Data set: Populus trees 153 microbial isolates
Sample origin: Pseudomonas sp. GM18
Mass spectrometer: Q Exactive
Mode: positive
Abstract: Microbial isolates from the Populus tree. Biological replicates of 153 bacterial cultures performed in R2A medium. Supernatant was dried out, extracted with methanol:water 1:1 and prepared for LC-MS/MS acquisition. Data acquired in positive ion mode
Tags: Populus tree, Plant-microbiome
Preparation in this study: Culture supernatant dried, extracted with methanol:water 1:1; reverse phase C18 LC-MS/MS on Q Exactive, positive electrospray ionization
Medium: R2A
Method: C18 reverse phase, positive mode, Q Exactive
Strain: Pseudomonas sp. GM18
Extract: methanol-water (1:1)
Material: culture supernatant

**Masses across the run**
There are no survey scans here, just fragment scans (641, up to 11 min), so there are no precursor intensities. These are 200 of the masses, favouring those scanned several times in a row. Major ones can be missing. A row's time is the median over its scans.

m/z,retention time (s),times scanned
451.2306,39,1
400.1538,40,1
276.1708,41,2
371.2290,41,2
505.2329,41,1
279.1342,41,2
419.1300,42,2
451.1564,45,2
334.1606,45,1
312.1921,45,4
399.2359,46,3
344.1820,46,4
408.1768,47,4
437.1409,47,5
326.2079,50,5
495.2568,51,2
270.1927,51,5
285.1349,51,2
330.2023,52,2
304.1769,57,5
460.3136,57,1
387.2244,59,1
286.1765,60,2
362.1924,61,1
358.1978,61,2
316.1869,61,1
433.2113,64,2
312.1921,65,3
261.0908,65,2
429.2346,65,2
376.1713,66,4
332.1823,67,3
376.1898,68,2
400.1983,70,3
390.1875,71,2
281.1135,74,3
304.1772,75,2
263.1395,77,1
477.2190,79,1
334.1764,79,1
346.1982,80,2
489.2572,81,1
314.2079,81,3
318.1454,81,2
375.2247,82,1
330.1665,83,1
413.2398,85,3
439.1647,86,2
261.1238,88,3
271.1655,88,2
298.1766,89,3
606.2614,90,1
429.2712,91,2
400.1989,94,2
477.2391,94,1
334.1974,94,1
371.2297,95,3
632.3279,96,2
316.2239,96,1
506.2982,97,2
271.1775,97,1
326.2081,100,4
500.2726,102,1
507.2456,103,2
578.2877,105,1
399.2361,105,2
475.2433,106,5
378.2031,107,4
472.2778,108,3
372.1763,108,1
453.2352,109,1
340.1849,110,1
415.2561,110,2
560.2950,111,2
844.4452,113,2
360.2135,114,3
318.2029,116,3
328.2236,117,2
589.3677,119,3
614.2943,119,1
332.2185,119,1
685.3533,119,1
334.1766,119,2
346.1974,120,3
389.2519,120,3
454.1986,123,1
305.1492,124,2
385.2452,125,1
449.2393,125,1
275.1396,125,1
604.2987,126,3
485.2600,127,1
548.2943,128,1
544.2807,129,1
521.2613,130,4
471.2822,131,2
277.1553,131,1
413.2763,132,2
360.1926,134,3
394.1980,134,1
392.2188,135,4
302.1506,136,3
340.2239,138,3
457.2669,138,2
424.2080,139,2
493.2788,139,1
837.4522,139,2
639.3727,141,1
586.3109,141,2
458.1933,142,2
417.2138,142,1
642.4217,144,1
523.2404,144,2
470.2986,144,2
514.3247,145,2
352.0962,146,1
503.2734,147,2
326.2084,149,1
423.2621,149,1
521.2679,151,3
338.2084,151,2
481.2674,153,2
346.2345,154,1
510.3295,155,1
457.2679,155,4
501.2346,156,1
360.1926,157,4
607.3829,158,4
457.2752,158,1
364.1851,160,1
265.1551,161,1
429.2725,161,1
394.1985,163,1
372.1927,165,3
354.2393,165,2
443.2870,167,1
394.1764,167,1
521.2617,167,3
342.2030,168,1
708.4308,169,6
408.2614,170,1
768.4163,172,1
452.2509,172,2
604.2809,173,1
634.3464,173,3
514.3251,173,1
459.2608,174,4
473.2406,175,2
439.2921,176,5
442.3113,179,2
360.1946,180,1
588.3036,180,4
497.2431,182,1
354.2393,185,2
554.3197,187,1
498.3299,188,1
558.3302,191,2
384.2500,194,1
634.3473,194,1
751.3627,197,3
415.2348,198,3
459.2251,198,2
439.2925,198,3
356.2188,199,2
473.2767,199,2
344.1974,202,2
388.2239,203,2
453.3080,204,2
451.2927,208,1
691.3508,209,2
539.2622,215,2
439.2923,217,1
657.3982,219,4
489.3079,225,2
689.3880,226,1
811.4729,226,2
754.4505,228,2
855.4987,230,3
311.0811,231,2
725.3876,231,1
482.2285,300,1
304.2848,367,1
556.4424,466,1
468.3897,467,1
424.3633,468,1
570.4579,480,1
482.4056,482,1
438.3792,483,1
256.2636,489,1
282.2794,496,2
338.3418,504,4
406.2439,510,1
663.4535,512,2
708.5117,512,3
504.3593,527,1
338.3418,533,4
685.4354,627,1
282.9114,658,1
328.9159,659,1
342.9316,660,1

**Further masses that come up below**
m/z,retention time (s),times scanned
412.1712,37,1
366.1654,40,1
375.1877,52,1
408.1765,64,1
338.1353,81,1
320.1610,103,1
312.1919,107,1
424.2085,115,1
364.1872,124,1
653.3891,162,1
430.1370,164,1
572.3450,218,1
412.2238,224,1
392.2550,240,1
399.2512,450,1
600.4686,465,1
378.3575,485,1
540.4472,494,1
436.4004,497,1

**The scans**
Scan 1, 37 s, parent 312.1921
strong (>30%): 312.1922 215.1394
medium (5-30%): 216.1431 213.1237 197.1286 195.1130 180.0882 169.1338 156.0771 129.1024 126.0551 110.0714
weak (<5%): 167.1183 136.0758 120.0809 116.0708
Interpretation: Tentatively Pro-Pro-Val, CC(C)C(NC(=O)C1CCCN1C(=O)C1CCCN1)C(=O)O or a related isomer (C15H25N3O4, [M+H]+). Likely class: Polypeptides.
Peaks: m/z 110.0714 C5H8N3+ | m/z 116.0708 C5H10NO2+ | m/z 126.0551 C6H8NO2+ | m/z 156.0771 C6H10N3O2+ | m/z 169.1338 C9H17N2O+ | m/z 195.1130 C10H15N2O2+ | m/z 213.1237 C10H17N2O3+ (C5H9NO lost) | m/z 215.1394 C10H19N2O3+ (C5H7NO lost) | m/z 312.1922 C15H26N3O4+ (precursor)
Structure candidates for C15H25N3O4 [M+H]+, most likely first: Pro-Pro-Val, CC(C)C(NC(=O)C1CCCN1C(=O)C1CCCN1)C(=O)O (0.38) | Pro-Val-Pro, CC(C)C(NC(=O)C1CCCN1)C(=O)N1CCCC1C(=O)O (0.05) | other (0.57)

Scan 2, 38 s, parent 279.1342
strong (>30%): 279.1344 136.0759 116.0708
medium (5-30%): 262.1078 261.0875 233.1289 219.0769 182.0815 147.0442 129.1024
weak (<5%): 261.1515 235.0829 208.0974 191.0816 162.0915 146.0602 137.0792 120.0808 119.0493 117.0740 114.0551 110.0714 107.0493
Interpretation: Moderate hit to tyrosyl-proline, NC(Cc1ccc(O)cc1)C(=O)N1CCCC1C(=O)O; C14H18N2O4 as [M+H]+. The formula is firmer than the structure. Compound class: Organic acids and derivatives > Carboxylic acids and derivatives.
Peaks: m/z 114.0551 C5H8NO2+ | m/z 116.0708 C5H10NO2+ | m/z 119.0493 C8H7O+ | m/z 136.0759 C8H10NO+ | m/z 147.0442 C9H7O2+ | m/z 262.1078 C14H16NO4+ (NH3 lost) | m/z 279.1344 C14H19N2O4+ (precursor)

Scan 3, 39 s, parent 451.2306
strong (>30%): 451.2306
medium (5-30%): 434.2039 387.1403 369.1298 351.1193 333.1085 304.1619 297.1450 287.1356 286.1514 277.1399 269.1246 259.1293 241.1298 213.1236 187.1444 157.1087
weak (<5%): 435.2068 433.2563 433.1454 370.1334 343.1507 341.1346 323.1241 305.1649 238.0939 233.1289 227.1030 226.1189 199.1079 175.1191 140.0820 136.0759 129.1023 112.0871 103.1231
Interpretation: Tentatively Arg-Glu-Phe, NC(N)=NCCCC(N)C(=O)NC(CCC(=O)O)C(=O)NC(Cc1ccccc1)C(=O)O or a related isomer (C20H30N6O6, [M+H]+).
Peaks: m/z 103.1231 C5H15N2+ | m/z 112.0871 C5H10N3+ | m/z 136.0759 C8H10NO+ | m/z 140.0820 C6H10N3O+ | m/z 157.1087 C6H13N4O+ | m/z 175.1191 C6H15N4O2+ | m/z 187.1444 C9H19N2O2+ | m/z 199.1079 C9H15N2O3+ | m/z 213.1236 C10H17N2O3+ | m/z 226.1189 C10H16N3O3+ | m/z 227.1030 C10H15N2O4+ | m/z 233.1289 C13H17N2O2+ | m/z 238.0939 C9H12N5O3+ | m/z 241.1298 C10H17N4O3+ | m/z 259.1293 C11H19N2O5+ | m/z 269.1246 C11H17N4O4+ | m/z 277.1399 C11H21N2O6+ | m/z 286.1514 C11H20N5O4+ | m/z 287.1356 C11H19N4O5+ | m/z 297.1450 C14H21N2O5+ | m/z 304.1619 C11H22N5O5+ | m/z 323.1241 C15H19N2O6+ | m/z 333.1085 C16H17N2O6+ | m/z 434.2039 C20H28N5O6+ (NH3 lost) | m/z 451.2306 C20H31N6O6+ (precursor)
Structure candidates for C20H30N6O6 [M+H]+, most likely first: Arg-Glu-Phe, NC(N)=NCCCC(N)C(=O)NC(CCC(=O)O)C(=O)NC(Cc1ccccc1)C(=O)O (0.29) | other (0.71)

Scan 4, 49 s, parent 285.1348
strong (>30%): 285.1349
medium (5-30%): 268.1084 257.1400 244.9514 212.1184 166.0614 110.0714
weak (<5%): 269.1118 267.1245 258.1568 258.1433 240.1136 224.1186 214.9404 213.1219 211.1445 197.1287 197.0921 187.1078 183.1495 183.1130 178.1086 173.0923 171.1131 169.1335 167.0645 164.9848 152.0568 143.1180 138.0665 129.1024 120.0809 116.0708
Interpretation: Tentatively CYCLO(-HIS-PHE), O=C1NC(Cc2cnc[nH]2)C(=O)NC1Cc1ccccc1 or a related isomer (C15H16N4O2, [M+H]+). Likely class: Carboxylic acids and derivatives.
Peaks: m/z 110.0714 C5H8N3+ | m/z 116.0708 C5H10NO2+ | m/z 138.0665 C6H8N3O+ | m/z 166.0614 C7H8N3O2+ | m/z 212.1184 C13H14N3+ (C2H3NO2 lost) | m/z 240.1136 C14H14N3O+ (CH3NO lost) | m/z 257.1400 C14H17N4O+ (CO lost) | m/z 268.1084 C15H14N3O2+ (NH3 lost) | m/z 285.1349 C15H17N4O2+ (precursor)

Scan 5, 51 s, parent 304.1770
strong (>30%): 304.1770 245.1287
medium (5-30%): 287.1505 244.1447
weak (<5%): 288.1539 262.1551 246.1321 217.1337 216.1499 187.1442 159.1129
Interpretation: Likely N=C(N)NCCCC1NC(=O)C(Cc2ccccc2)NC1=O or a close isomer (C15H21N5O2, [M+H]+). Likely class: Carboxylic acids and derivatives.
Peaks: m/z 187.1442 C9H19N2O2+ | m/z 217.1337 C13H17N2O+ (C2H5N3O lost) | m/z 244.1447 C14H18N3O+ (CH4N2O lost) | m/z 245.1287 C14H17N2O2+ (CH5N3 lost) | m/z 287.1505 C15H19N4O2+ (NH3 lost) | m/z 304.1770 C15H22N5O2+ (precursor)

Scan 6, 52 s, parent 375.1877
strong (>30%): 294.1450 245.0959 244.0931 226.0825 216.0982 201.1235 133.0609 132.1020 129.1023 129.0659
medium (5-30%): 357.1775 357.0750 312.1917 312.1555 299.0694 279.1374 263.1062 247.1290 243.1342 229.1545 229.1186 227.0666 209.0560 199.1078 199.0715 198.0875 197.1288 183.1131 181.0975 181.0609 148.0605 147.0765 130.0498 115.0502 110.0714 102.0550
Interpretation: Tentatively Glu-Asn-Ile, CCC(C)C(NC(=O)C(CC(N)=O)NC(=O)C(N)CCC(=O)O)C(=O)O or a related isomer (C15H26N4O7, [M+H]+).
Peaks: m/z 102.0550 C4H8NO2+ | m/z 110.0714 C5H8N3+ | m/z 115.0502 C4H7N2O2+ | m/z 129.0659 C5H9N2O2+ | m/z 130.0498 C5H8NO3+ | m/z 132.1020 C6H14NO2+ | m/z 133.0609 C4H9N2O3+ | m/z 147.0765 C5H11N2O3+ | m/z 148.0605 C5H10NO4+ | m/z 181.0609 C8H9N2O3+ | m/z 181.0975 C9H13N2O2+ | m/z 183.1131 C9H15N2O2+ | m/z 198.0875 C8H12N3O3+ | m/z 199.0715 C8H11N2O4+ | m/z 199.1078 C9H15N2O3+ | m/z 201.1235 C9H17N2O3+ | m/z 216.0982 C8H14N3O4+ | m/z 226.0825 C9H12N3O4+ | m/z 227.0666 C9H11N2O5+ | m/z 229.1186 C10H17N2O4+ | m/z 229.1545 C11H21N2O3+ | m/z 243.1342 C11H19N2O4+ | m/z 244.0931 C9H14N3O5+ | m/z 247.1290 C10H19N2O5+ | m/z 294.1450 C14H20N3O4+ | m/z 312.1555 C14H22N3O5+ (CH5NO2 lost) | m/z 357.1775 C15H25N4O6+ (H2O lost)

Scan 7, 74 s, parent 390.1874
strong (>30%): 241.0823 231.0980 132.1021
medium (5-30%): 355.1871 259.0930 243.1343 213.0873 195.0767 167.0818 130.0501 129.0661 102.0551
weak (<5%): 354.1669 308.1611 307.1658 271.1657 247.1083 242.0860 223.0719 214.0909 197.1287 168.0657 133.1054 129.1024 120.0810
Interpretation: Tentatively Glu-Ile-Glu, CCC(C)C(NC(=O)C(N)CCC(=O)O)C(=O)NC(CCC(=O)O)C(=O)O or a related isomer (C16H27N3O8, [M+H]+).
Peaks: m/z 102.0551 C4H8NO2+ | m/z 129.0661 C5H9N2O2+ | m/z 130.0501 C5H8NO3+ | m/z 132.1021 C6H14NO2+ | m/z 167.0818 C8H11N2O2+ | m/z 195.0767 C9H11N2O3+ | m/z 213.0873 C9H13N2O4+ | m/z 231.0980 C9H15N2O5+ | m/z 241.0823 C10H13N2O5+ | m/z 243.1343 C11H19N2O4+ | m/z 259.0930 C10H15N2O6+

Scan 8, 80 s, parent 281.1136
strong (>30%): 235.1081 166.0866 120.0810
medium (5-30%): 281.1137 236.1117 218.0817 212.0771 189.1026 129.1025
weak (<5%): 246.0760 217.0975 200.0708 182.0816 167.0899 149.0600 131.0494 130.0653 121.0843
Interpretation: C13H16N2O5, [M+H]+: Asp-Phe or an isomer (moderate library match). NC(CC(=O)O)C(O)=NC(Cc1ccccc1)C(=O)O. (Carboxylic acids and derivatives).
Peaks: m/z 130.0653 C9H8N+ | m/z 131.0494 C9H7O+ | m/z 149.0600 C9H9O2+ | m/z 166.0866 C9H12NO2+ | m/z 200.0708 C12H10NO2+ | m/z 217.0975 C12H13N2O2+ (CH2O2 + H2O lost) | m/z 235.1081 C12H15N2O3+ (CH2O2 lost) | m/z 246.0760 C13H12NO4+ (H2O + NH3 lost) | m/z 281.1137 C13H17N2O5+ (precursor)

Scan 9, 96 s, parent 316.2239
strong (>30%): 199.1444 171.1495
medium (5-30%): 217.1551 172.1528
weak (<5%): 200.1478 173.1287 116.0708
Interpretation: Likely CC(C)C(N)C(=O)NC(C(=O)NC(C(=O)O)C(C)C)C(C)C or a close isomer (C15H29N3O4, [M+H]+).
Peaks: m/z 171.1495 C9H19N2O+ | m/z 199.1444 C10H19N2O2+ | m/z 217.1551 C10H21N2O3+ (C5H9NO lost)

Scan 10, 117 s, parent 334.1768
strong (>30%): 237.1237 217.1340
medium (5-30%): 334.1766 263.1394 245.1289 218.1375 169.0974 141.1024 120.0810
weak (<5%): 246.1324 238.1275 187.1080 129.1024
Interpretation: Tentatively Pro-Phe-Ala, CC(NC(=O)C(Cc1ccccc1)NC(=O)C1CCCN1)C(=O)O or a related isomer (C17H23N3O4, [M+H]+). Likely class: Polypeptides.
Peaks: m/z 141.1024 C7H13N2O+ | m/z 169.0974 C8H13N2O2+ | m/z 217.1340 C13H17N2O+ | m/z 237.1237 C12H17N2O3+ (C5H7NO lost) | m/z 245.1289 C14H17N2O2+ (C3H7NO2 lost) | m/z 263.1394 C14H19N2O3+ (C3H5NO lost) | m/z 334.1766 C17H24N3O4+ (precursor)
Structure candidates for C17H23N3O4 [M+H]+, most likely first: Pro-Phe-Ala, CC(NC(=O)C(Cc1ccccc1)NC(=O)C1CCCN1)C(=O)O (0.38) | other (0.62)

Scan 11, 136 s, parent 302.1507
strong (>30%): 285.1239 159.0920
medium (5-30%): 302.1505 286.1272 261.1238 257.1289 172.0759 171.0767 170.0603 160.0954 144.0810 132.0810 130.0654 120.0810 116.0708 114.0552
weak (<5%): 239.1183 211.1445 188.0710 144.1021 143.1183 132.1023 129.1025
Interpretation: [M+H]+ of C16H19N3O3. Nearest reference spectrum trp-pro, NC(Cc1c[nH]c2ccccc12)C(=O)N1CCCC1C(=O)O; the fit is partial, so an isomer is as likely. Belongs to Organic acids and derivatives / Carboxylic acids and derivatives.
Peaks: m/z 132.0810 C9H10N+ | m/z 144.0810 C10H10N+ | m/z 159.0920 C10H11N2+ | m/z 170.0603 C11H8NO+ | m/z 257.1289 C15H17N2O2+ (CH3NO lost) | m/z 285.1239 C16H17N2O3+ (NH3 lost) | m/z 302.1505 C16H20N3O3+ (precursor)

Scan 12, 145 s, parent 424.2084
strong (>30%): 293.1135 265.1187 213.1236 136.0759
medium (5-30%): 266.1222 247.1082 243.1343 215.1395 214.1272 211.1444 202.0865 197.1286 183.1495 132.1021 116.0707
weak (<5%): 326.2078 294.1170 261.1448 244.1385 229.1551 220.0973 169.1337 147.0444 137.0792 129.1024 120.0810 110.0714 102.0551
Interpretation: Tentatively Tyr-Leu-Glu, CC(C)CC(NC(=O)C(N)Cc1ccc(O)cc1)C(=O)NC(CCC(=O)O)C(=O)O or a related isomer (C20H29N3O7, [M+H]+).
Peaks: m/z 102.0551 C4H8NO2+ | m/z 116.0707 C5H10NO2+ | m/z 132.1021 C6H14NO2+ | m/z 136.0759 C8H10NO+ | m/z 183.1495 C10H19N2O+ | m/z 202.0865 C12H12NO2+ | m/z 211.1444 C11H19N2O2+ | m/z 213.1236 C10H17N2O3+ | m/z 215.1395 C10H19N2O3+ | m/z 229.1551 C11H21N2O3+ | m/z 243.1343 C11H19N2O4+ | m/z 247.1082 C13H15N2O3+ | m/z 265.1187 C13H17N2O4+ | m/z 293.1135 C14H17N2O5+

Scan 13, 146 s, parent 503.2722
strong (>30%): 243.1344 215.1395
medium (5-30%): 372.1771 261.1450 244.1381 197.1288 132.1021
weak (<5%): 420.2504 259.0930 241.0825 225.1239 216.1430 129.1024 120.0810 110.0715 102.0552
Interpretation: Tentatively CC(C)CC(N)C(=O)NC(CCC(=O)O)C(=O)NC(CCC(=O)O)C(=O)NC(CC(C)C)C(=O)O or a related isomer (C22H38N4O9, [M+H]+). Likely class: Polypeptides.
Peaks: m/z 132.1021 C6H14NO2+ | m/z 215.1395 C10H19N2O3+ | m/z 243.1344 C11H19N2O4+ | m/z 259.0930 C10H15N2O6+ | m/z 261.1450 C11H21N2O5+ | m/z 372.1771 C16H26N3O7+
Structure candidates for C22H38N4O9 [M+H]+, most likely first: CC(C)CC(N)C(=O)NC(CCC(=O)O)C(=O)NC(CCC(=O)O)C(=O)NC(CC(C)C)C(=O)O (0.16) | other (0.84)

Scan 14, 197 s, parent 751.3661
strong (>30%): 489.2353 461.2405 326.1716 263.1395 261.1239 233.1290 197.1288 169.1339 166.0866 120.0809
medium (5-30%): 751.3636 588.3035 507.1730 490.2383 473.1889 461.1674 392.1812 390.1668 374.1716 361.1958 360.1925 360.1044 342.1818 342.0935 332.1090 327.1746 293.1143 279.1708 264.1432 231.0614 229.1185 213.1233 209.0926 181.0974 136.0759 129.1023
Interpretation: Likely CC(C)C(NC(=O)C1CCCN1C(=O)C(N)Cc1ccc(O)cc1)C(=O)NC(CCC(=O)O)C(=O)N1CCCC1C(=O)NC(Cc1ccccc1)C(=O)O or a close isomer (C38H50N6O10, [M+H]+).
Peaks: m/z 136.0759 C8H10NO+ | m/z 166.0866 C9H12NO2+ | m/z 169.1339 C9H17N2O+ | m/z 181.0974 C9H13N2O2+ | m/z 209.0926 C10H13N2O3+ | m/z 213.1233 C10H17N2O3+ | m/z 229.1185 C10H17N2O4+ | m/z 231.0614 C8H11N2O6+ | m/z 233.1290 C13H17N2O2+ | m/z 261.1239 C14H17N2O3+ | m/z 263.1395 C14H19N2O3+ | m/z 279.1708 C15H23N2O3+ | m/z 326.1716 C15H24N3O5+ | m/z 332.1090 C12H18N3O8+ | m/z 342.0935 C13H16N3O8+ | m/z 342.1818 C19H24N3O3+ | m/z 360.1044 C13H18N3O9+ | m/z 360.1925 C19H26N3O4+ | m/z 374.1716 C19H24N3O5+ | m/z 390.1668 C19H24N3O6+ | m/z 392.1812 C19H26N3O6+ | m/z 461.1674 C21H25N4O8+ | m/z 461.2405 C23H33N4O6+ | m/z 473.1889 C19H29N4O10+ | m/z 489.2353 C24H33N4O7+ | m/z 507.1730 C22H27N4O10+ | m/z 588.3035 C29H42N5O8+ | m/z 751.3636 C38H51N6O10+ (precursor)

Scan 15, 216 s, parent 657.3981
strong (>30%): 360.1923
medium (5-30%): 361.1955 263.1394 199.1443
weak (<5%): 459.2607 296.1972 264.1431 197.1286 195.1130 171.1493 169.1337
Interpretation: Likely CC(C)C(N)C(=O)NC(C(=O)NC(C(=O)N1CCCC1C(=O)N1CCCC1C(=O)NC(Cc1ccccc1)C(=O)O)C(C)C)C(C)C or a close isomer (C34H52N6O7, [M+H]+). Likely class: Polypeptides.
Peaks: m/z 199.1443 C10H19N2O2+ | m/z 263.1394 C14H19N2O3+ | m/z 360.1923 C19H26N3O4+

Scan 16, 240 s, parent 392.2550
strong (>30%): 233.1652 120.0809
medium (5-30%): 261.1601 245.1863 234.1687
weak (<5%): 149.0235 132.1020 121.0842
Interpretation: Tentatively Phe-Leu-Leu, CC(C)CC(NC(=O)C(CC(C)C)NC(=O)C(N)Cc1ccccc1)C(=O)O or a related isomer (C21H33N3O4, [M+H]+). Likely class: Polypeptides.
Peaks: m/z 233.1652 C14H21N2O+ | m/z 245.1863 C12H25N2O3+ | m/z 261.1601 C15H21N2O2+
Structure candidates for C21H33N3O4 [M+H]+, most likely first: Phe-Leu-Leu, CC(C)CC(NC(=O)C(CC(C)C)NC(=O)C(N)Cc1ccccc1)C(=O)O (0.34) | Phe-Leu-Ile, CCC(C)C(NC(=O)C(CC(C)C)NC(=O)C(N)Cc1ccccc1)C(=O)O (0.14) | Phe-Ile-Leu, CCC(C)C(NC(=O)C(N)Cc1ccccc1)C(=O)NC(CC(C)C)C(=O)O (0.08) | Phe-Ile-Ile, CCC(C)C(NC(=O)C(NC(=O)C(N)Cc1ccccc1)C(C)CC)C(=O)O (0.05) | other (0.39)

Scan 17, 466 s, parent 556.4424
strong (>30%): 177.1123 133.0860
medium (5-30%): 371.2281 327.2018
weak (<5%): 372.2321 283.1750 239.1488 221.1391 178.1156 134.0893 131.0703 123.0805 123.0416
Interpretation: Tentatively Octaethylene glycol monododecyl ether, CCCCCCCCCCCCOCCOCCOCCOCCOCCOCCOCCOCCO or a related isomer (C28H58O9, [M+NH4]+). Likely class: Organooxygen compounds.
Peaks: m/z 133.0860 C6H13O3+ | m/z 177.1123 C8H17O4+ | m/z 221.1391 C10H21O5+ | m/z 327.2018 C14H31O8+ | m/z 371.2281 C16H35O9+

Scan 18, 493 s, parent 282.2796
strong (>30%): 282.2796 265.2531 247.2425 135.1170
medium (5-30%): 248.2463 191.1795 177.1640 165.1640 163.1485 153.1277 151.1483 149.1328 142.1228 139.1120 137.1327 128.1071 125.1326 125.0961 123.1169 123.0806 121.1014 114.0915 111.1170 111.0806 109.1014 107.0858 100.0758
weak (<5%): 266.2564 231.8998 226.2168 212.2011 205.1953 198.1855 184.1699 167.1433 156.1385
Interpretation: A weak lead: FA 18:1 amide, C18H35NO, [M+H]+.
Peaks: m/z 100.0758 C5H10NO+ | m/z 107.0858 C8H11+ | m/z 109.1014 C8H13+ | m/z 111.0806 C7H11O+ | m/z 111.1170 C8H15+ | m/z 114.0915 C6H12NO+ | m/z 121.1014 C9H13+ | m/z 123.0806 C8H11O+ | m/z 123.1169 C9H15+ | m/z 125.0961 C8H13O+ | m/z 125.1326 C9H17+ | m/z 128.1071 C7H14NO+ | m/z 135.1170 C10H15+ | m/z 137.1327 C10H17+ | m/z 139.1120 C9H15O+ | m/z 142.1228 C8H16NO+ | m/z 149.1328 C11H17+ | m/z 151.1483 C11H19+ | m/z 153.1277 C10H17O+ | m/z 156.1385 C9H18NO+ | m/z 165.1640 C12H21+ | m/z 167.1433 C11H19O+ | m/z 184.1699 C11H22NO+ (C7H14 lost) | m/z 198.1855 C12H24NO+ (C6H12 lost) | m/z 205.1953 C15H25+ | m/z 212.2011 C13H26NO+ (C5H10 lost) | m/z 226.2168 C14H28NO+ (C4H8 lost) | m/z 247.2425 C18H31+ (H2O + NH3 lost) | m/z 265.2531 C18H33O+ (NH3 lost) | m/z 282.2796 C18H36NO+ (precursor)

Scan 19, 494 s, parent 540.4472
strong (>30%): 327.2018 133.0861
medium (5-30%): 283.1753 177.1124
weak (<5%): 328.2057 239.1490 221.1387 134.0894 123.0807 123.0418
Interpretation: Tentatively CCCCCCCCCCCCCCOCCOCCOCCOCCOCCOCCOCCO or a related isomer (C28H58O8, [M+NH4]+). Likely class: Organooxygen compounds.
Peaks: m/z 283.1753 C12H27O7+ | m/z 327.2018 C14H31O8+

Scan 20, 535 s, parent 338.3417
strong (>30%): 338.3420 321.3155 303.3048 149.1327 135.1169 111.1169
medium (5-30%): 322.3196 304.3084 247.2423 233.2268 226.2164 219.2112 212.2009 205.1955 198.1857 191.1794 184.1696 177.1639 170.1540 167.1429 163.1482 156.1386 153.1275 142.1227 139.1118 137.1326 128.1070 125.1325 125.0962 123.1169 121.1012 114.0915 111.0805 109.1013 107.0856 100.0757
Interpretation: [M+H]+ of FA 22:1 amide, C22H43NO; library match, given at the level the spectrum supports.
Peaks: m/z 109.1013 C8H13+ | m/z 111.1169 C8H15+ | m/z 114.0915 C6H12NO+ | m/z 121.1012 C9H13+ | m/z 123.1169 C9H15+ | m/z 125.1325 C9H17+ | m/z 128.1070 C7H14NO+ | m/z 135.1169 C10H15+ | m/z 137.1326 C10H17+ | m/z 139.1118 C9H15O+ | m/z 142.1227 C8H16NO+ | m/z 149.1327 C11H17+ | m/z 153.1275 C10H17O+ | m/z 156.1386 C9H18NO+ | m/z 163.1482 C12H19+ | m/z 167.1429 C11H19O+ | m/z 170.1540 C10H20NO+ | m/z 177.1639 C13H21+ | m/z 184.1696 C11H22NO+ | m/z 198.1857 C12H24NO+ | m/z 212.2009 C13H26NO+ | m/z 226.2164 C14H28NO+ | m/z 303.3048 C22H39+ (H2O + NH3 lost) | m/z 321.3155 C22H41O+ (NH3 lost) | m/z 338.3420 C22H44NO+ (precursor)

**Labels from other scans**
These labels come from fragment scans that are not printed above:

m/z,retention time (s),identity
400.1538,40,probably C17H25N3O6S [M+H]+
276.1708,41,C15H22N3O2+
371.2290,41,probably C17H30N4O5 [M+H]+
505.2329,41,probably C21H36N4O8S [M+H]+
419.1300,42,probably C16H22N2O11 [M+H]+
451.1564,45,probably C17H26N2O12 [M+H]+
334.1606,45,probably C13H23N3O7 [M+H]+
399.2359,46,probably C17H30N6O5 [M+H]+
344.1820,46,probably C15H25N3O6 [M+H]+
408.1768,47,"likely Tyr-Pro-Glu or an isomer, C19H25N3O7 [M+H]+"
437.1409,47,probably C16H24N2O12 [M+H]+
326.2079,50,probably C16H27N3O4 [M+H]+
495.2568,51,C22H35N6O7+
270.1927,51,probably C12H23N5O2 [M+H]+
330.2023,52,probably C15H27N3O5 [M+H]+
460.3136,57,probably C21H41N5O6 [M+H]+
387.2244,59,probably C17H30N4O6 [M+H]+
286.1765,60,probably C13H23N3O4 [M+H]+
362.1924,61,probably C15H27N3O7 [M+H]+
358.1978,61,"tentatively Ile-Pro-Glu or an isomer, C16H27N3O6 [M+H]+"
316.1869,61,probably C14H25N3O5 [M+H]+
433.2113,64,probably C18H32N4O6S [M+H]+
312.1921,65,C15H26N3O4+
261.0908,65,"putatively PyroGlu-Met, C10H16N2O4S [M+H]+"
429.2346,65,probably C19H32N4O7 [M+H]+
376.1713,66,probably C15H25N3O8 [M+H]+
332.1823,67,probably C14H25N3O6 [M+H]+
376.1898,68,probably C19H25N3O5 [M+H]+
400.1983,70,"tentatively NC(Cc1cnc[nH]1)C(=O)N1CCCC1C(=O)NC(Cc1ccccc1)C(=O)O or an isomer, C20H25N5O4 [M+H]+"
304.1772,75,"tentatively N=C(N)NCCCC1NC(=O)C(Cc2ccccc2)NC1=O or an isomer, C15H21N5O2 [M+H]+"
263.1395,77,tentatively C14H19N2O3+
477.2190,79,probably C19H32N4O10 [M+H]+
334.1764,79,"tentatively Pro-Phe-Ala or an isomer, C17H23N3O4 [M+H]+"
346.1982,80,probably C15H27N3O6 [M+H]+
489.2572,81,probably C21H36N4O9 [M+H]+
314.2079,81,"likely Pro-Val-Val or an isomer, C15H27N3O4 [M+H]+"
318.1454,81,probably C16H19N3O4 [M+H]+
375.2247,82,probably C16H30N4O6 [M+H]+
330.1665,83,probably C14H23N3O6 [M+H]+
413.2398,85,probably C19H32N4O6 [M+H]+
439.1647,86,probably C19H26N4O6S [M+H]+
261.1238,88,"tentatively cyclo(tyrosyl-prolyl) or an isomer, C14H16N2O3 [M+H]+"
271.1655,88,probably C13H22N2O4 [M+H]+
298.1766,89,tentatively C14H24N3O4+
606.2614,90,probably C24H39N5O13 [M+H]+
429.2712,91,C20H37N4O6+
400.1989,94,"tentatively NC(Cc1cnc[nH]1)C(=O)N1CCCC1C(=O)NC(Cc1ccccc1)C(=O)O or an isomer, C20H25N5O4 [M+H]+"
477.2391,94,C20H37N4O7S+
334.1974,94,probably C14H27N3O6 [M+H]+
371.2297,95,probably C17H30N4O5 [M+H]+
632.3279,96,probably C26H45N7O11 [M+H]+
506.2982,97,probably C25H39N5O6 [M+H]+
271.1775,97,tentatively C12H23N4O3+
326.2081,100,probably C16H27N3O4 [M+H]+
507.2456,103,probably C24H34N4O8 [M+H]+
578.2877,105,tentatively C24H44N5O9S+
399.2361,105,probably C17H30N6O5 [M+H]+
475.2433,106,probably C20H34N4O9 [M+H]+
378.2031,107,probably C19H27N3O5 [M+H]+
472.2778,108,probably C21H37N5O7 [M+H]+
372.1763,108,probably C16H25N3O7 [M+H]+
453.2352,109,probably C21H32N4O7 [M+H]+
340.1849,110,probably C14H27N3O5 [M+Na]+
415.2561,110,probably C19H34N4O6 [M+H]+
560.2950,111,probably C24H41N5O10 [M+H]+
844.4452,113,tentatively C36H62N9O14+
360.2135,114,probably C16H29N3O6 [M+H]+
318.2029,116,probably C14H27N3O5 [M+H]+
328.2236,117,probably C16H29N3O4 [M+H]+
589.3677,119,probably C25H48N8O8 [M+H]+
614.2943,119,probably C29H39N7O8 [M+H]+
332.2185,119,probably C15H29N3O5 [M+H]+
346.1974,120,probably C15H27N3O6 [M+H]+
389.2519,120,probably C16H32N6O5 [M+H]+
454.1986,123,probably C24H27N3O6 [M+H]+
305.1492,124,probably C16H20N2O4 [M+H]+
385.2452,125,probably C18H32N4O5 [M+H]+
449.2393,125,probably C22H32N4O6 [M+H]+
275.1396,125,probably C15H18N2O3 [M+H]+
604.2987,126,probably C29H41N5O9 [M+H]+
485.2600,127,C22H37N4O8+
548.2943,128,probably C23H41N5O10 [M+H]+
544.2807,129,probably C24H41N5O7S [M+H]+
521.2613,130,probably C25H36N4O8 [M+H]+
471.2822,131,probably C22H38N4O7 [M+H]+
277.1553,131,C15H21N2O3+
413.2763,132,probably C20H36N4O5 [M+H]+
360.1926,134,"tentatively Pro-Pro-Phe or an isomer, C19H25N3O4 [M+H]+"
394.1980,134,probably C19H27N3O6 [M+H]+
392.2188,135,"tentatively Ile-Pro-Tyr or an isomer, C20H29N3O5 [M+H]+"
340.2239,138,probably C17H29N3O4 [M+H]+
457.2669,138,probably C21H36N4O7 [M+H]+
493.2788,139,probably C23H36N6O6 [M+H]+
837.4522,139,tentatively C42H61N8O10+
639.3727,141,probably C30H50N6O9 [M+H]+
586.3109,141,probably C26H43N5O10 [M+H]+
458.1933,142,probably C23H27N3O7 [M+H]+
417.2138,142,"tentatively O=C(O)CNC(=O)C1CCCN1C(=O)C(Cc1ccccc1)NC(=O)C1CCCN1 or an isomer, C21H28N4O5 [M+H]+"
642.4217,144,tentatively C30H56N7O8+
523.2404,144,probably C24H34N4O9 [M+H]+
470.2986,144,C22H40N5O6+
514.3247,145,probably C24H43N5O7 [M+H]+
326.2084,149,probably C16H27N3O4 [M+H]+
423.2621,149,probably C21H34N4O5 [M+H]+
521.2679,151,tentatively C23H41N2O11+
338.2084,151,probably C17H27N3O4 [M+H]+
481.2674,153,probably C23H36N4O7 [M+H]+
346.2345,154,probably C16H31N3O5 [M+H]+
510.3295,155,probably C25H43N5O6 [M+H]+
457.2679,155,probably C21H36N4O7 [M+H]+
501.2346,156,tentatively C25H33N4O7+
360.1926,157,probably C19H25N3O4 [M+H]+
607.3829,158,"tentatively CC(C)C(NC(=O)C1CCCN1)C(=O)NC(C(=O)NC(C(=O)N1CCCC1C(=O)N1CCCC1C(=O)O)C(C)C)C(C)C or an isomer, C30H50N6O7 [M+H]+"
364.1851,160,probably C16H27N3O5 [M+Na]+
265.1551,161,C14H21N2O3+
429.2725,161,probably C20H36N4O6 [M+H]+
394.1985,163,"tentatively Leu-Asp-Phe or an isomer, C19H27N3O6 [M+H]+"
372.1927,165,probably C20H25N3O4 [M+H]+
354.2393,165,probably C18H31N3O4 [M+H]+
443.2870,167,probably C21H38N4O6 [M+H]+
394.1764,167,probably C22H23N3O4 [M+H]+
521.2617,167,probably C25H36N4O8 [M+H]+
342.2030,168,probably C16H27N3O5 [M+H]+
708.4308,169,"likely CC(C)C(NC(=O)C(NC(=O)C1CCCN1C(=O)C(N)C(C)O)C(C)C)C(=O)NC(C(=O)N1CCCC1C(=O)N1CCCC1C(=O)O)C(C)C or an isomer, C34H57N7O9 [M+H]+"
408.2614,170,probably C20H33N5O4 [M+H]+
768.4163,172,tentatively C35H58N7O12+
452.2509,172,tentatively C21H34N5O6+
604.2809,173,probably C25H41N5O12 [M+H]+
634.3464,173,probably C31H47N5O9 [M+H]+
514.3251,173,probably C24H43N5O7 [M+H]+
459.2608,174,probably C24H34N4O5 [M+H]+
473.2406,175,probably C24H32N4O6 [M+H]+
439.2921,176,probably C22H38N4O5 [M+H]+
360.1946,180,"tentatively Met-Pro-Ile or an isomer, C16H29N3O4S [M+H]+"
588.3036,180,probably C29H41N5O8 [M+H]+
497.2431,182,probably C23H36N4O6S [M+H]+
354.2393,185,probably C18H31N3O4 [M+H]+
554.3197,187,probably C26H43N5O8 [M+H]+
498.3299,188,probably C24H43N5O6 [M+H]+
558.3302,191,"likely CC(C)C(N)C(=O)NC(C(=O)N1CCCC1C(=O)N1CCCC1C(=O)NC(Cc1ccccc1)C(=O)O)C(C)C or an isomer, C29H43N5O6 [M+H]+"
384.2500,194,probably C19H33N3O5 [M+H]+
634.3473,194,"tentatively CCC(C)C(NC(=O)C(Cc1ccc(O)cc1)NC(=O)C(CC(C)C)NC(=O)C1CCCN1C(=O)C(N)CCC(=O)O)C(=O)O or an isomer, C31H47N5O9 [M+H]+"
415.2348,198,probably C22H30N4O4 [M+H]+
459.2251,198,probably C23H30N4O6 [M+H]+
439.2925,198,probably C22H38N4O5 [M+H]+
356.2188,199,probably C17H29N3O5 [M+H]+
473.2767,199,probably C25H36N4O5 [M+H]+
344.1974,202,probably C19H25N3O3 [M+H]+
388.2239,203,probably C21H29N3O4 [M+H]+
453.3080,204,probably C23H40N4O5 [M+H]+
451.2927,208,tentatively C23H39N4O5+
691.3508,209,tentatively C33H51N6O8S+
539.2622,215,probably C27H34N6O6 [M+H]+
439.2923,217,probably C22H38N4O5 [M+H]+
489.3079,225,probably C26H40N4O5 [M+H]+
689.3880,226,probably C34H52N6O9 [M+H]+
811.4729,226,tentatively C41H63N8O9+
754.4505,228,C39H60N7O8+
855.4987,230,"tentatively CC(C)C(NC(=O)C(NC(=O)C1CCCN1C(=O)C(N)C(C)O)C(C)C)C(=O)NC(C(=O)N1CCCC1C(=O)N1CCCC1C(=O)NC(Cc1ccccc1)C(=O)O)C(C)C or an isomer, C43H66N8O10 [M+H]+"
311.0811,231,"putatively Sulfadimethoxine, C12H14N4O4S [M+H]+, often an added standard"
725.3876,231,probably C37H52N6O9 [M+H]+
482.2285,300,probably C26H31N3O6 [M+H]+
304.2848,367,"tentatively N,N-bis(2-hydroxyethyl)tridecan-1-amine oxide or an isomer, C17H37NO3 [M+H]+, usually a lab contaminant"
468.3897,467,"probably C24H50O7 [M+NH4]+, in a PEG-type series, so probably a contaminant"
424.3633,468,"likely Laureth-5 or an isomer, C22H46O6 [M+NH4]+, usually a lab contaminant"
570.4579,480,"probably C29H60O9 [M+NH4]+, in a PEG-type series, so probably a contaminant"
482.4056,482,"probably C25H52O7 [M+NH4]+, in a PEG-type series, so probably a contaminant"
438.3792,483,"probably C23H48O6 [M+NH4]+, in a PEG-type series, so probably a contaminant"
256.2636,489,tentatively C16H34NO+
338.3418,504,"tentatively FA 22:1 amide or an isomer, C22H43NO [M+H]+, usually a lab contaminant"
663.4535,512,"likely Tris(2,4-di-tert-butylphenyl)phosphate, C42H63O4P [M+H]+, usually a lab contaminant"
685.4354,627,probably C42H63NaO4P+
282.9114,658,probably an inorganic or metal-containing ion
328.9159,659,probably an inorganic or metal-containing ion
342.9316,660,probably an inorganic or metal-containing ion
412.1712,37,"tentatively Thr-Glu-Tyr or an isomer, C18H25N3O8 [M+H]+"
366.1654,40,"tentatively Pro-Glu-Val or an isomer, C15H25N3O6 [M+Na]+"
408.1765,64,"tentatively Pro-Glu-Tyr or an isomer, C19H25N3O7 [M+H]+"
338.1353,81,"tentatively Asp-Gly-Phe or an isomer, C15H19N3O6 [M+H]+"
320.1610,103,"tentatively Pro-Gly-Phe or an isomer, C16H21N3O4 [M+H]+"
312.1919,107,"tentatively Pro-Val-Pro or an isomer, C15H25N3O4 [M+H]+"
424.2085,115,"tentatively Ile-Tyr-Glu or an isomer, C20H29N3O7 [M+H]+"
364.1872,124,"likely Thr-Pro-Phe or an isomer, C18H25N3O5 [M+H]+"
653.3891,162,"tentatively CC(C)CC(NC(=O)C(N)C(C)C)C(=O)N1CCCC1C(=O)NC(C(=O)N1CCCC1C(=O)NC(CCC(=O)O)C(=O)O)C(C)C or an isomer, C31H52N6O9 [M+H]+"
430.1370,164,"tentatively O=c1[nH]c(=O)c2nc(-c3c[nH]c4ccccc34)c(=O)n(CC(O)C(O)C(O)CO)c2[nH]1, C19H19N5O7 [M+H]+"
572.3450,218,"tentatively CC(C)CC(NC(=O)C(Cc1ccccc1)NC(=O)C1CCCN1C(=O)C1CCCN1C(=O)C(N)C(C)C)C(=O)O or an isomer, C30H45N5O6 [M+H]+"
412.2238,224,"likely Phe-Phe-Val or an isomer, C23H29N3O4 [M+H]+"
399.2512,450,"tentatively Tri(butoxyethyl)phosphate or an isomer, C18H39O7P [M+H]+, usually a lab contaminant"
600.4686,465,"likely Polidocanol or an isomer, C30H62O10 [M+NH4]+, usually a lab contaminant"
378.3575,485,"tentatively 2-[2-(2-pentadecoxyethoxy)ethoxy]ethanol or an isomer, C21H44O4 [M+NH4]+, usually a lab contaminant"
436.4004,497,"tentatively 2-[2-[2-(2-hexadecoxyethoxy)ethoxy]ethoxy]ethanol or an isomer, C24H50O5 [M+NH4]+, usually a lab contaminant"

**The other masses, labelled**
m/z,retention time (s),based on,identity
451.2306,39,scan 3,"tentatively Arg-Glu-Phe or an isomer, C20H30N6O6 [M+H]+"
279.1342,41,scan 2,"tentatively tyrosyl-proline or an isomer, C14H18N2O4 [M+H]+"
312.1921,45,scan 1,"tentatively Pro-Pro-Val or an isomer, C15H25N3O4 [M+H]+"
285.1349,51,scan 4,"tentatively CYCLO(-HIS-PHE) or an isomer, C15H16N4O2 [M+H]+"
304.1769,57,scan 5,"likely N=C(N)NCCCC1NC(=O)C(Cc2ccccc2)NC1=O or an isomer, C15H21N5O2 [M+H]+"
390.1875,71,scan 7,"tentatively Glu-Ile-Glu or an isomer, C16H27N3O8 [M+H]+"
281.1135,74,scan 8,"tentatively Asp-Phe or an isomer, C13H16N2O5 [M+H]+"
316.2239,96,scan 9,"likely CC(C)C(N)C(=O)NC(C(=O)NC(C(=O)O)C(C)C)C(C)C or an isomer, C15H29N3O4 [M+H]+"
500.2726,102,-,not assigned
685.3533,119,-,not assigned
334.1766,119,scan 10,"tentatively Pro-Phe-Ala or an isomer, C17H23N3O4 [M+H]+"
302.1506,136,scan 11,"tentatively trp-pro or an isomer, C16H19N3O3 [M+H]+"
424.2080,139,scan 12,"tentatively Tyr-Leu-Glu or an isomer, C20H29N3O7 [M+H]+"
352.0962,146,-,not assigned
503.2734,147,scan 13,"tentatively CC(C)CC(N)C(=O)NC(CCC(=O)O)C(=O)NC(CCC(=O)O)C(=O)NC(CC(C)C)C(=O)O or an isomer, C22H38N4O9 [M+H]+"
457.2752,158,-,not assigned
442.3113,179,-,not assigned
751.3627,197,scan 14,"likely CC(C)C(NC(=O)C1CCCN1C(=O)C(N)Cc1ccc(O)cc1)C(=O)NC(CCC(=O)O)C(=O)N1CCCC1C(=O)NC(Cc1ccccc1)C(=O)O or an isomer, C38H50N6O10 [M+H]+"
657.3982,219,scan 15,"likely CC(C)C(N)C(=O)NC(C(=O)NC(C(=O)N1CCCC1C(=O)N1CCCC1C(=O)NC(Cc1ccccc1)C(=O)O)C(C)C)C(C)C or an isomer, C34H52N6O7 [M+H]+"
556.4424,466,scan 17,"tentatively Octaethylene glycol monododecyl ether or an isomer, C28H58O9 [M+NH4]+, usually a lab contaminant"
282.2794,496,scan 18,"tentatively FA 18:1 amide, C18H35NO [M+H]+, usually a lab contaminant"
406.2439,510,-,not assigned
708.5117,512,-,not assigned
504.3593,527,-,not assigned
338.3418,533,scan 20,"putatively FA 22:1 amide, C22H43NO [M+H]+, usually a lab contaminant"
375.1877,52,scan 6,"tentatively Glu-Asn-Ile or an isomer, C15H26N4O7 [M+H]+"
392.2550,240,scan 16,"tentatively Phe-Leu-Leu or an isomer, C21H33N3O4 [M+H]+"
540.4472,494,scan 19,"tentatively CCCCCCCCCCCCCCOCCOCCOCCOCCOCCOCCOCCO or an isomer, C28H58O8 [M+NH4]+, usually a lab contaminant"

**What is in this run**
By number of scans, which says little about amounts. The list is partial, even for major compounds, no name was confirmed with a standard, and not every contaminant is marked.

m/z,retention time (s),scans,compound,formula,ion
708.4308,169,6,likely CC(C)C(NC(=O)C(NC(=O)C1CCCN1C(=O)C(N)C(C)O)C(C)C)C(=O)NC(C(=O)N1CCCC1C(=O)N1CCCC1C(=O)O)C(C)C or an isomer,C34H57N7O9,[M+H]+
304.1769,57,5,likely N=C(N)NCCCC1NC(=O)C(Cc2ccccc2)NC1=O or an isomer,C15H21N5O2,[M+H]+
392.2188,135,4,tentatively Ile-Pro-Tyr or an isomer,C20H29N3O5,[M+H]+
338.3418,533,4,"putatively FA 22:1 amide, usually a lab contaminant",C22H43NO,[M+H]+
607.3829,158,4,tentatively CC(C)C(NC(=O)C1CCCN1)C(=O)NC(C(=O)NC(C(=O)N1CCCC1C(=O)N1CCCC1C(=O)O)C(C)C)C(C)C or an isomer,C30H50N6O7,[M+H]+
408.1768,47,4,likely Tyr-Pro-Glu or an isomer,C19H25N3O7,[M+H]+
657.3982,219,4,likely CC(C)C(N)C(=O)NC(C(=O)NC(C(=O)N1CCCC1C(=O)N1CCCC1C(=O)NC(Cc1ccccc1)C(=O)O)C(C)C)C(C)C or an isomer,C34H52N6O7,[M+H]+
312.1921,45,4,tentatively Pro-Pro-Val or an isomer,C15H25N3O4,[M+H]+
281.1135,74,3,tentatively Asp-Phe or an isomer,C13H16N2O5,[M+H]+
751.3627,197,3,likely CC(C)C(NC(=O)C1CCCN1C(=O)C(N)Cc1ccc(O)cc1)C(=O)NC(CCC(=O)O)C(=O)N1CCCC1C(=O)NC(Cc1ccccc1)C(=O)O or an isomer,C38H50N6O10,[M+H]+
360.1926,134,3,tentatively Pro-Pro-Phe or an isomer,C19H25N3O4,[M+H]+
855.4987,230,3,tentatively CC(C)C(NC(=O)C(NC(=O)C1CCCN1C(=O)C(N)C(C)O)C(C)C)C(=O)NC(C(=O)N1CCCC1C(=O)N1CCCC1C(=O)NC(Cc1ccccc1)C(=O)O)C(C)C or an isomer,C43H66N8O10,[M+H]+
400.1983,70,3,tentatively NC(Cc1cnc[nH]1)C(=O)N1CCCC1C(=O)NC(Cc1ccccc1)C(=O)O or an isomer,C20H25N5O4,[M+H]+
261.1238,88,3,tentatively cyclo(tyrosyl-prolyl) or an isomer,C14H16N2O3,[M+H]+
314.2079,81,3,likely Pro-Val-Val or an isomer,C15H27N3O4,[M+H]+
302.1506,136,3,tentatively trp-pro or an isomer,C16H19N3O3,[M+H]+
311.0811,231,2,"putatively Sulfadimethoxine, often an added standard",C12H14N4O4S,[M+H]+
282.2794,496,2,"tentatively FA 18:1 amide, usually a lab contaminant",C18H35NO,[M+H]+
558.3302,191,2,likely CC(C)C(N)C(=O)NC(C(=O)N1CCCC1C(=O)N1CCCC1C(=O)NC(Cc1ccccc1)C(=O)O)C(C)C or an isomer,C29H43N5O6,[M+H]+
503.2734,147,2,tentatively CC(C)CC(N)C(=O)NC(CCC(=O)O)C(=O)NC(CCC(=O)O)C(=O)NC(CC(C)C)C(=O)O or an isomer,C22H38N4O9,[M+H]+
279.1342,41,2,tentatively tyrosyl-proline or an isomer,C14H18N2O4,[M+H]+
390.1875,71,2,tentatively Glu-Ile-Glu or an isomer,C16H27N3O8,[M+H]+
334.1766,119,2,tentatively Pro-Phe-Ala or an isomer,C17H23N3O4,[M+H]+
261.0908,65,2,putatively PyroGlu-Met,C10H16N2O4S,[M+H]+
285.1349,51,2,tentatively CYCLO(-HIS-PHE) or an isomer,C15H16N4O2,[M+H]+
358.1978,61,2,tentatively Ile-Pro-Glu or an isomer,C16H27N3O6,[M+H]+
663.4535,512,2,"likely Tris(2,4-di-tert-butylphenyl)phosphate, usually a lab contaminant",C42H63O4P,[M+H]+
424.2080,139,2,tentatively Tyr-Leu-Glu or an isomer,C20H29N3O7,[M+H]+
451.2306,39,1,tentatively Arg-Glu-Phe or an isomer,C20H30N6O6,[M+H]+
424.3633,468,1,"likely Laureth-5 or an isomer, usually a lab contaminant",C22H46O6,[M+NH4]+
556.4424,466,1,"tentatively Octaethylene glycol monododecyl ether or an isomer, usually a lab contaminant",C28H58O9,[M+NH4]+
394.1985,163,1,tentatively Leu-Asp-Phe or an isomer,C19H27N3O6,[M+H]+
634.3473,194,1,tentatively CCC(C)C(NC(=O)C(Cc1ccc(O)cc1)NC(=O)C(CC(C)C)NC(=O)C1CCCN1C(=O)C(N)CCC(=O)O)C(=O)O or an isomer,C31H47N5O9,[M+H]+
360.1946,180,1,tentatively Met-Pro-Ile or an isomer,C16H29N3O4S,[M+H]+
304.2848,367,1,"tentatively N,N-bis(2-hydroxyethyl)tridecan-1-amine oxide or an isomer, usually a lab contaminant",C17H37NO3,[M+H]+
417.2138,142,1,tentatively O=C(O)CNC(=O)C1CCCN1C(=O)C(Cc1ccccc1)NC(=O)C1CCCN1 or an isomer,C21H28N4O5,[M+H]+
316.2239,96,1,likely CC(C)C(N)C(=O)NC(C(=O)NC(C(=O)O)C(C)C)C(C)C or an isomer,C15H29N3O4,[M+H]+
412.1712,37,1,tentatively Thr-Glu-Tyr or an isomer,C18H25N3O8,[M+H]+
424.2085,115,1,tentatively Ile-Tyr-Glu or an isomer,C20H29N3O7,[M+H]+
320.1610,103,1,tentatively Pro-Gly-Phe or an isomer,C16H21N3O4,[M+H]+
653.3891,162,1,tentatively CC(C)CC(NC(=O)C(N)C(C)C)C(=O)N1CCCC1C(=O)NC(C(=O)N1CCCC1C(=O)NC(CCC(=O)O)C(=O)O)C(C)C or an isomer,C31H52N6O9,[M+H]+
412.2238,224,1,likely Phe-Phe-Val or an isomer,C23H29N3O4,[M+H]+
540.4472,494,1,"tentatively CCCCCCCCCCCCCCOCCOCCOCCOCCOCCOCCOCCO or an isomer, usually a lab contaminant",C28H58O8,[M+NH4]+
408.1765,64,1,tentatively Pro-Glu-Tyr or an isomer,C19H25N3O7,[M+H]+
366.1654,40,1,tentatively Pro-Glu-Val or an isomer,C15H25N3O6,[M+Na]+
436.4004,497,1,"tentatively 2-[2-[2-(2-hexadecoxyethoxy)ethoxy]ethoxy]ethanol or an isomer, usually a lab contaminant",C24H50O5,[M+NH4]+
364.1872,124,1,likely Thr-Pro-Phe or an isomer,C18H25N3O5,[M+H]+
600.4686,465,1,"likely Polidocanol or an isomer, usually a lab contaminant",C30H62O10,[M+NH4]+
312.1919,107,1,tentatively Pro-Val-Pro or an isomer,C15H25N3O4,[M+H]+
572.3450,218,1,tentatively CC(C)CC(NC(=O)C(Cc1ccccc1)NC(=O)C1CCCN1C(=O)C1CCCN1C(=O)C(N)C(C)C)C(=O)O or an isomer,C30H45N5O6,[M+H]+
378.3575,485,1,"tentatively 2-[2-(2-pentadecoxyethoxy)ethoxy]ethanol or an isomer, usually a lab contaminant",C21H44O4,[M+NH4]+
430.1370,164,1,tentatively O=c1[nH]c(=O)c2nc(-c3c[nH]c4ccccc34)c(=O)n(CC(O)C(O)C(O)CO)c2[nH]1,C19H19N5O7,[M+H]+
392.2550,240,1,tentatively Phe-Leu-Leu or an isomer,C21H33N3O4,[M+H]+
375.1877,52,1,tentatively Glu-Asn-Ile or an isomer,C15H26N4O7,[M+H]+
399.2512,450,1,"tentatively Tri(butoxyethyl)phosphate or an isomer, usually a lab contaminant",C18H39O7P,[M+H]+
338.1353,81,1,tentatively Asp-Gly-Phe or an isomer,C15H19N3O6,[M+H]+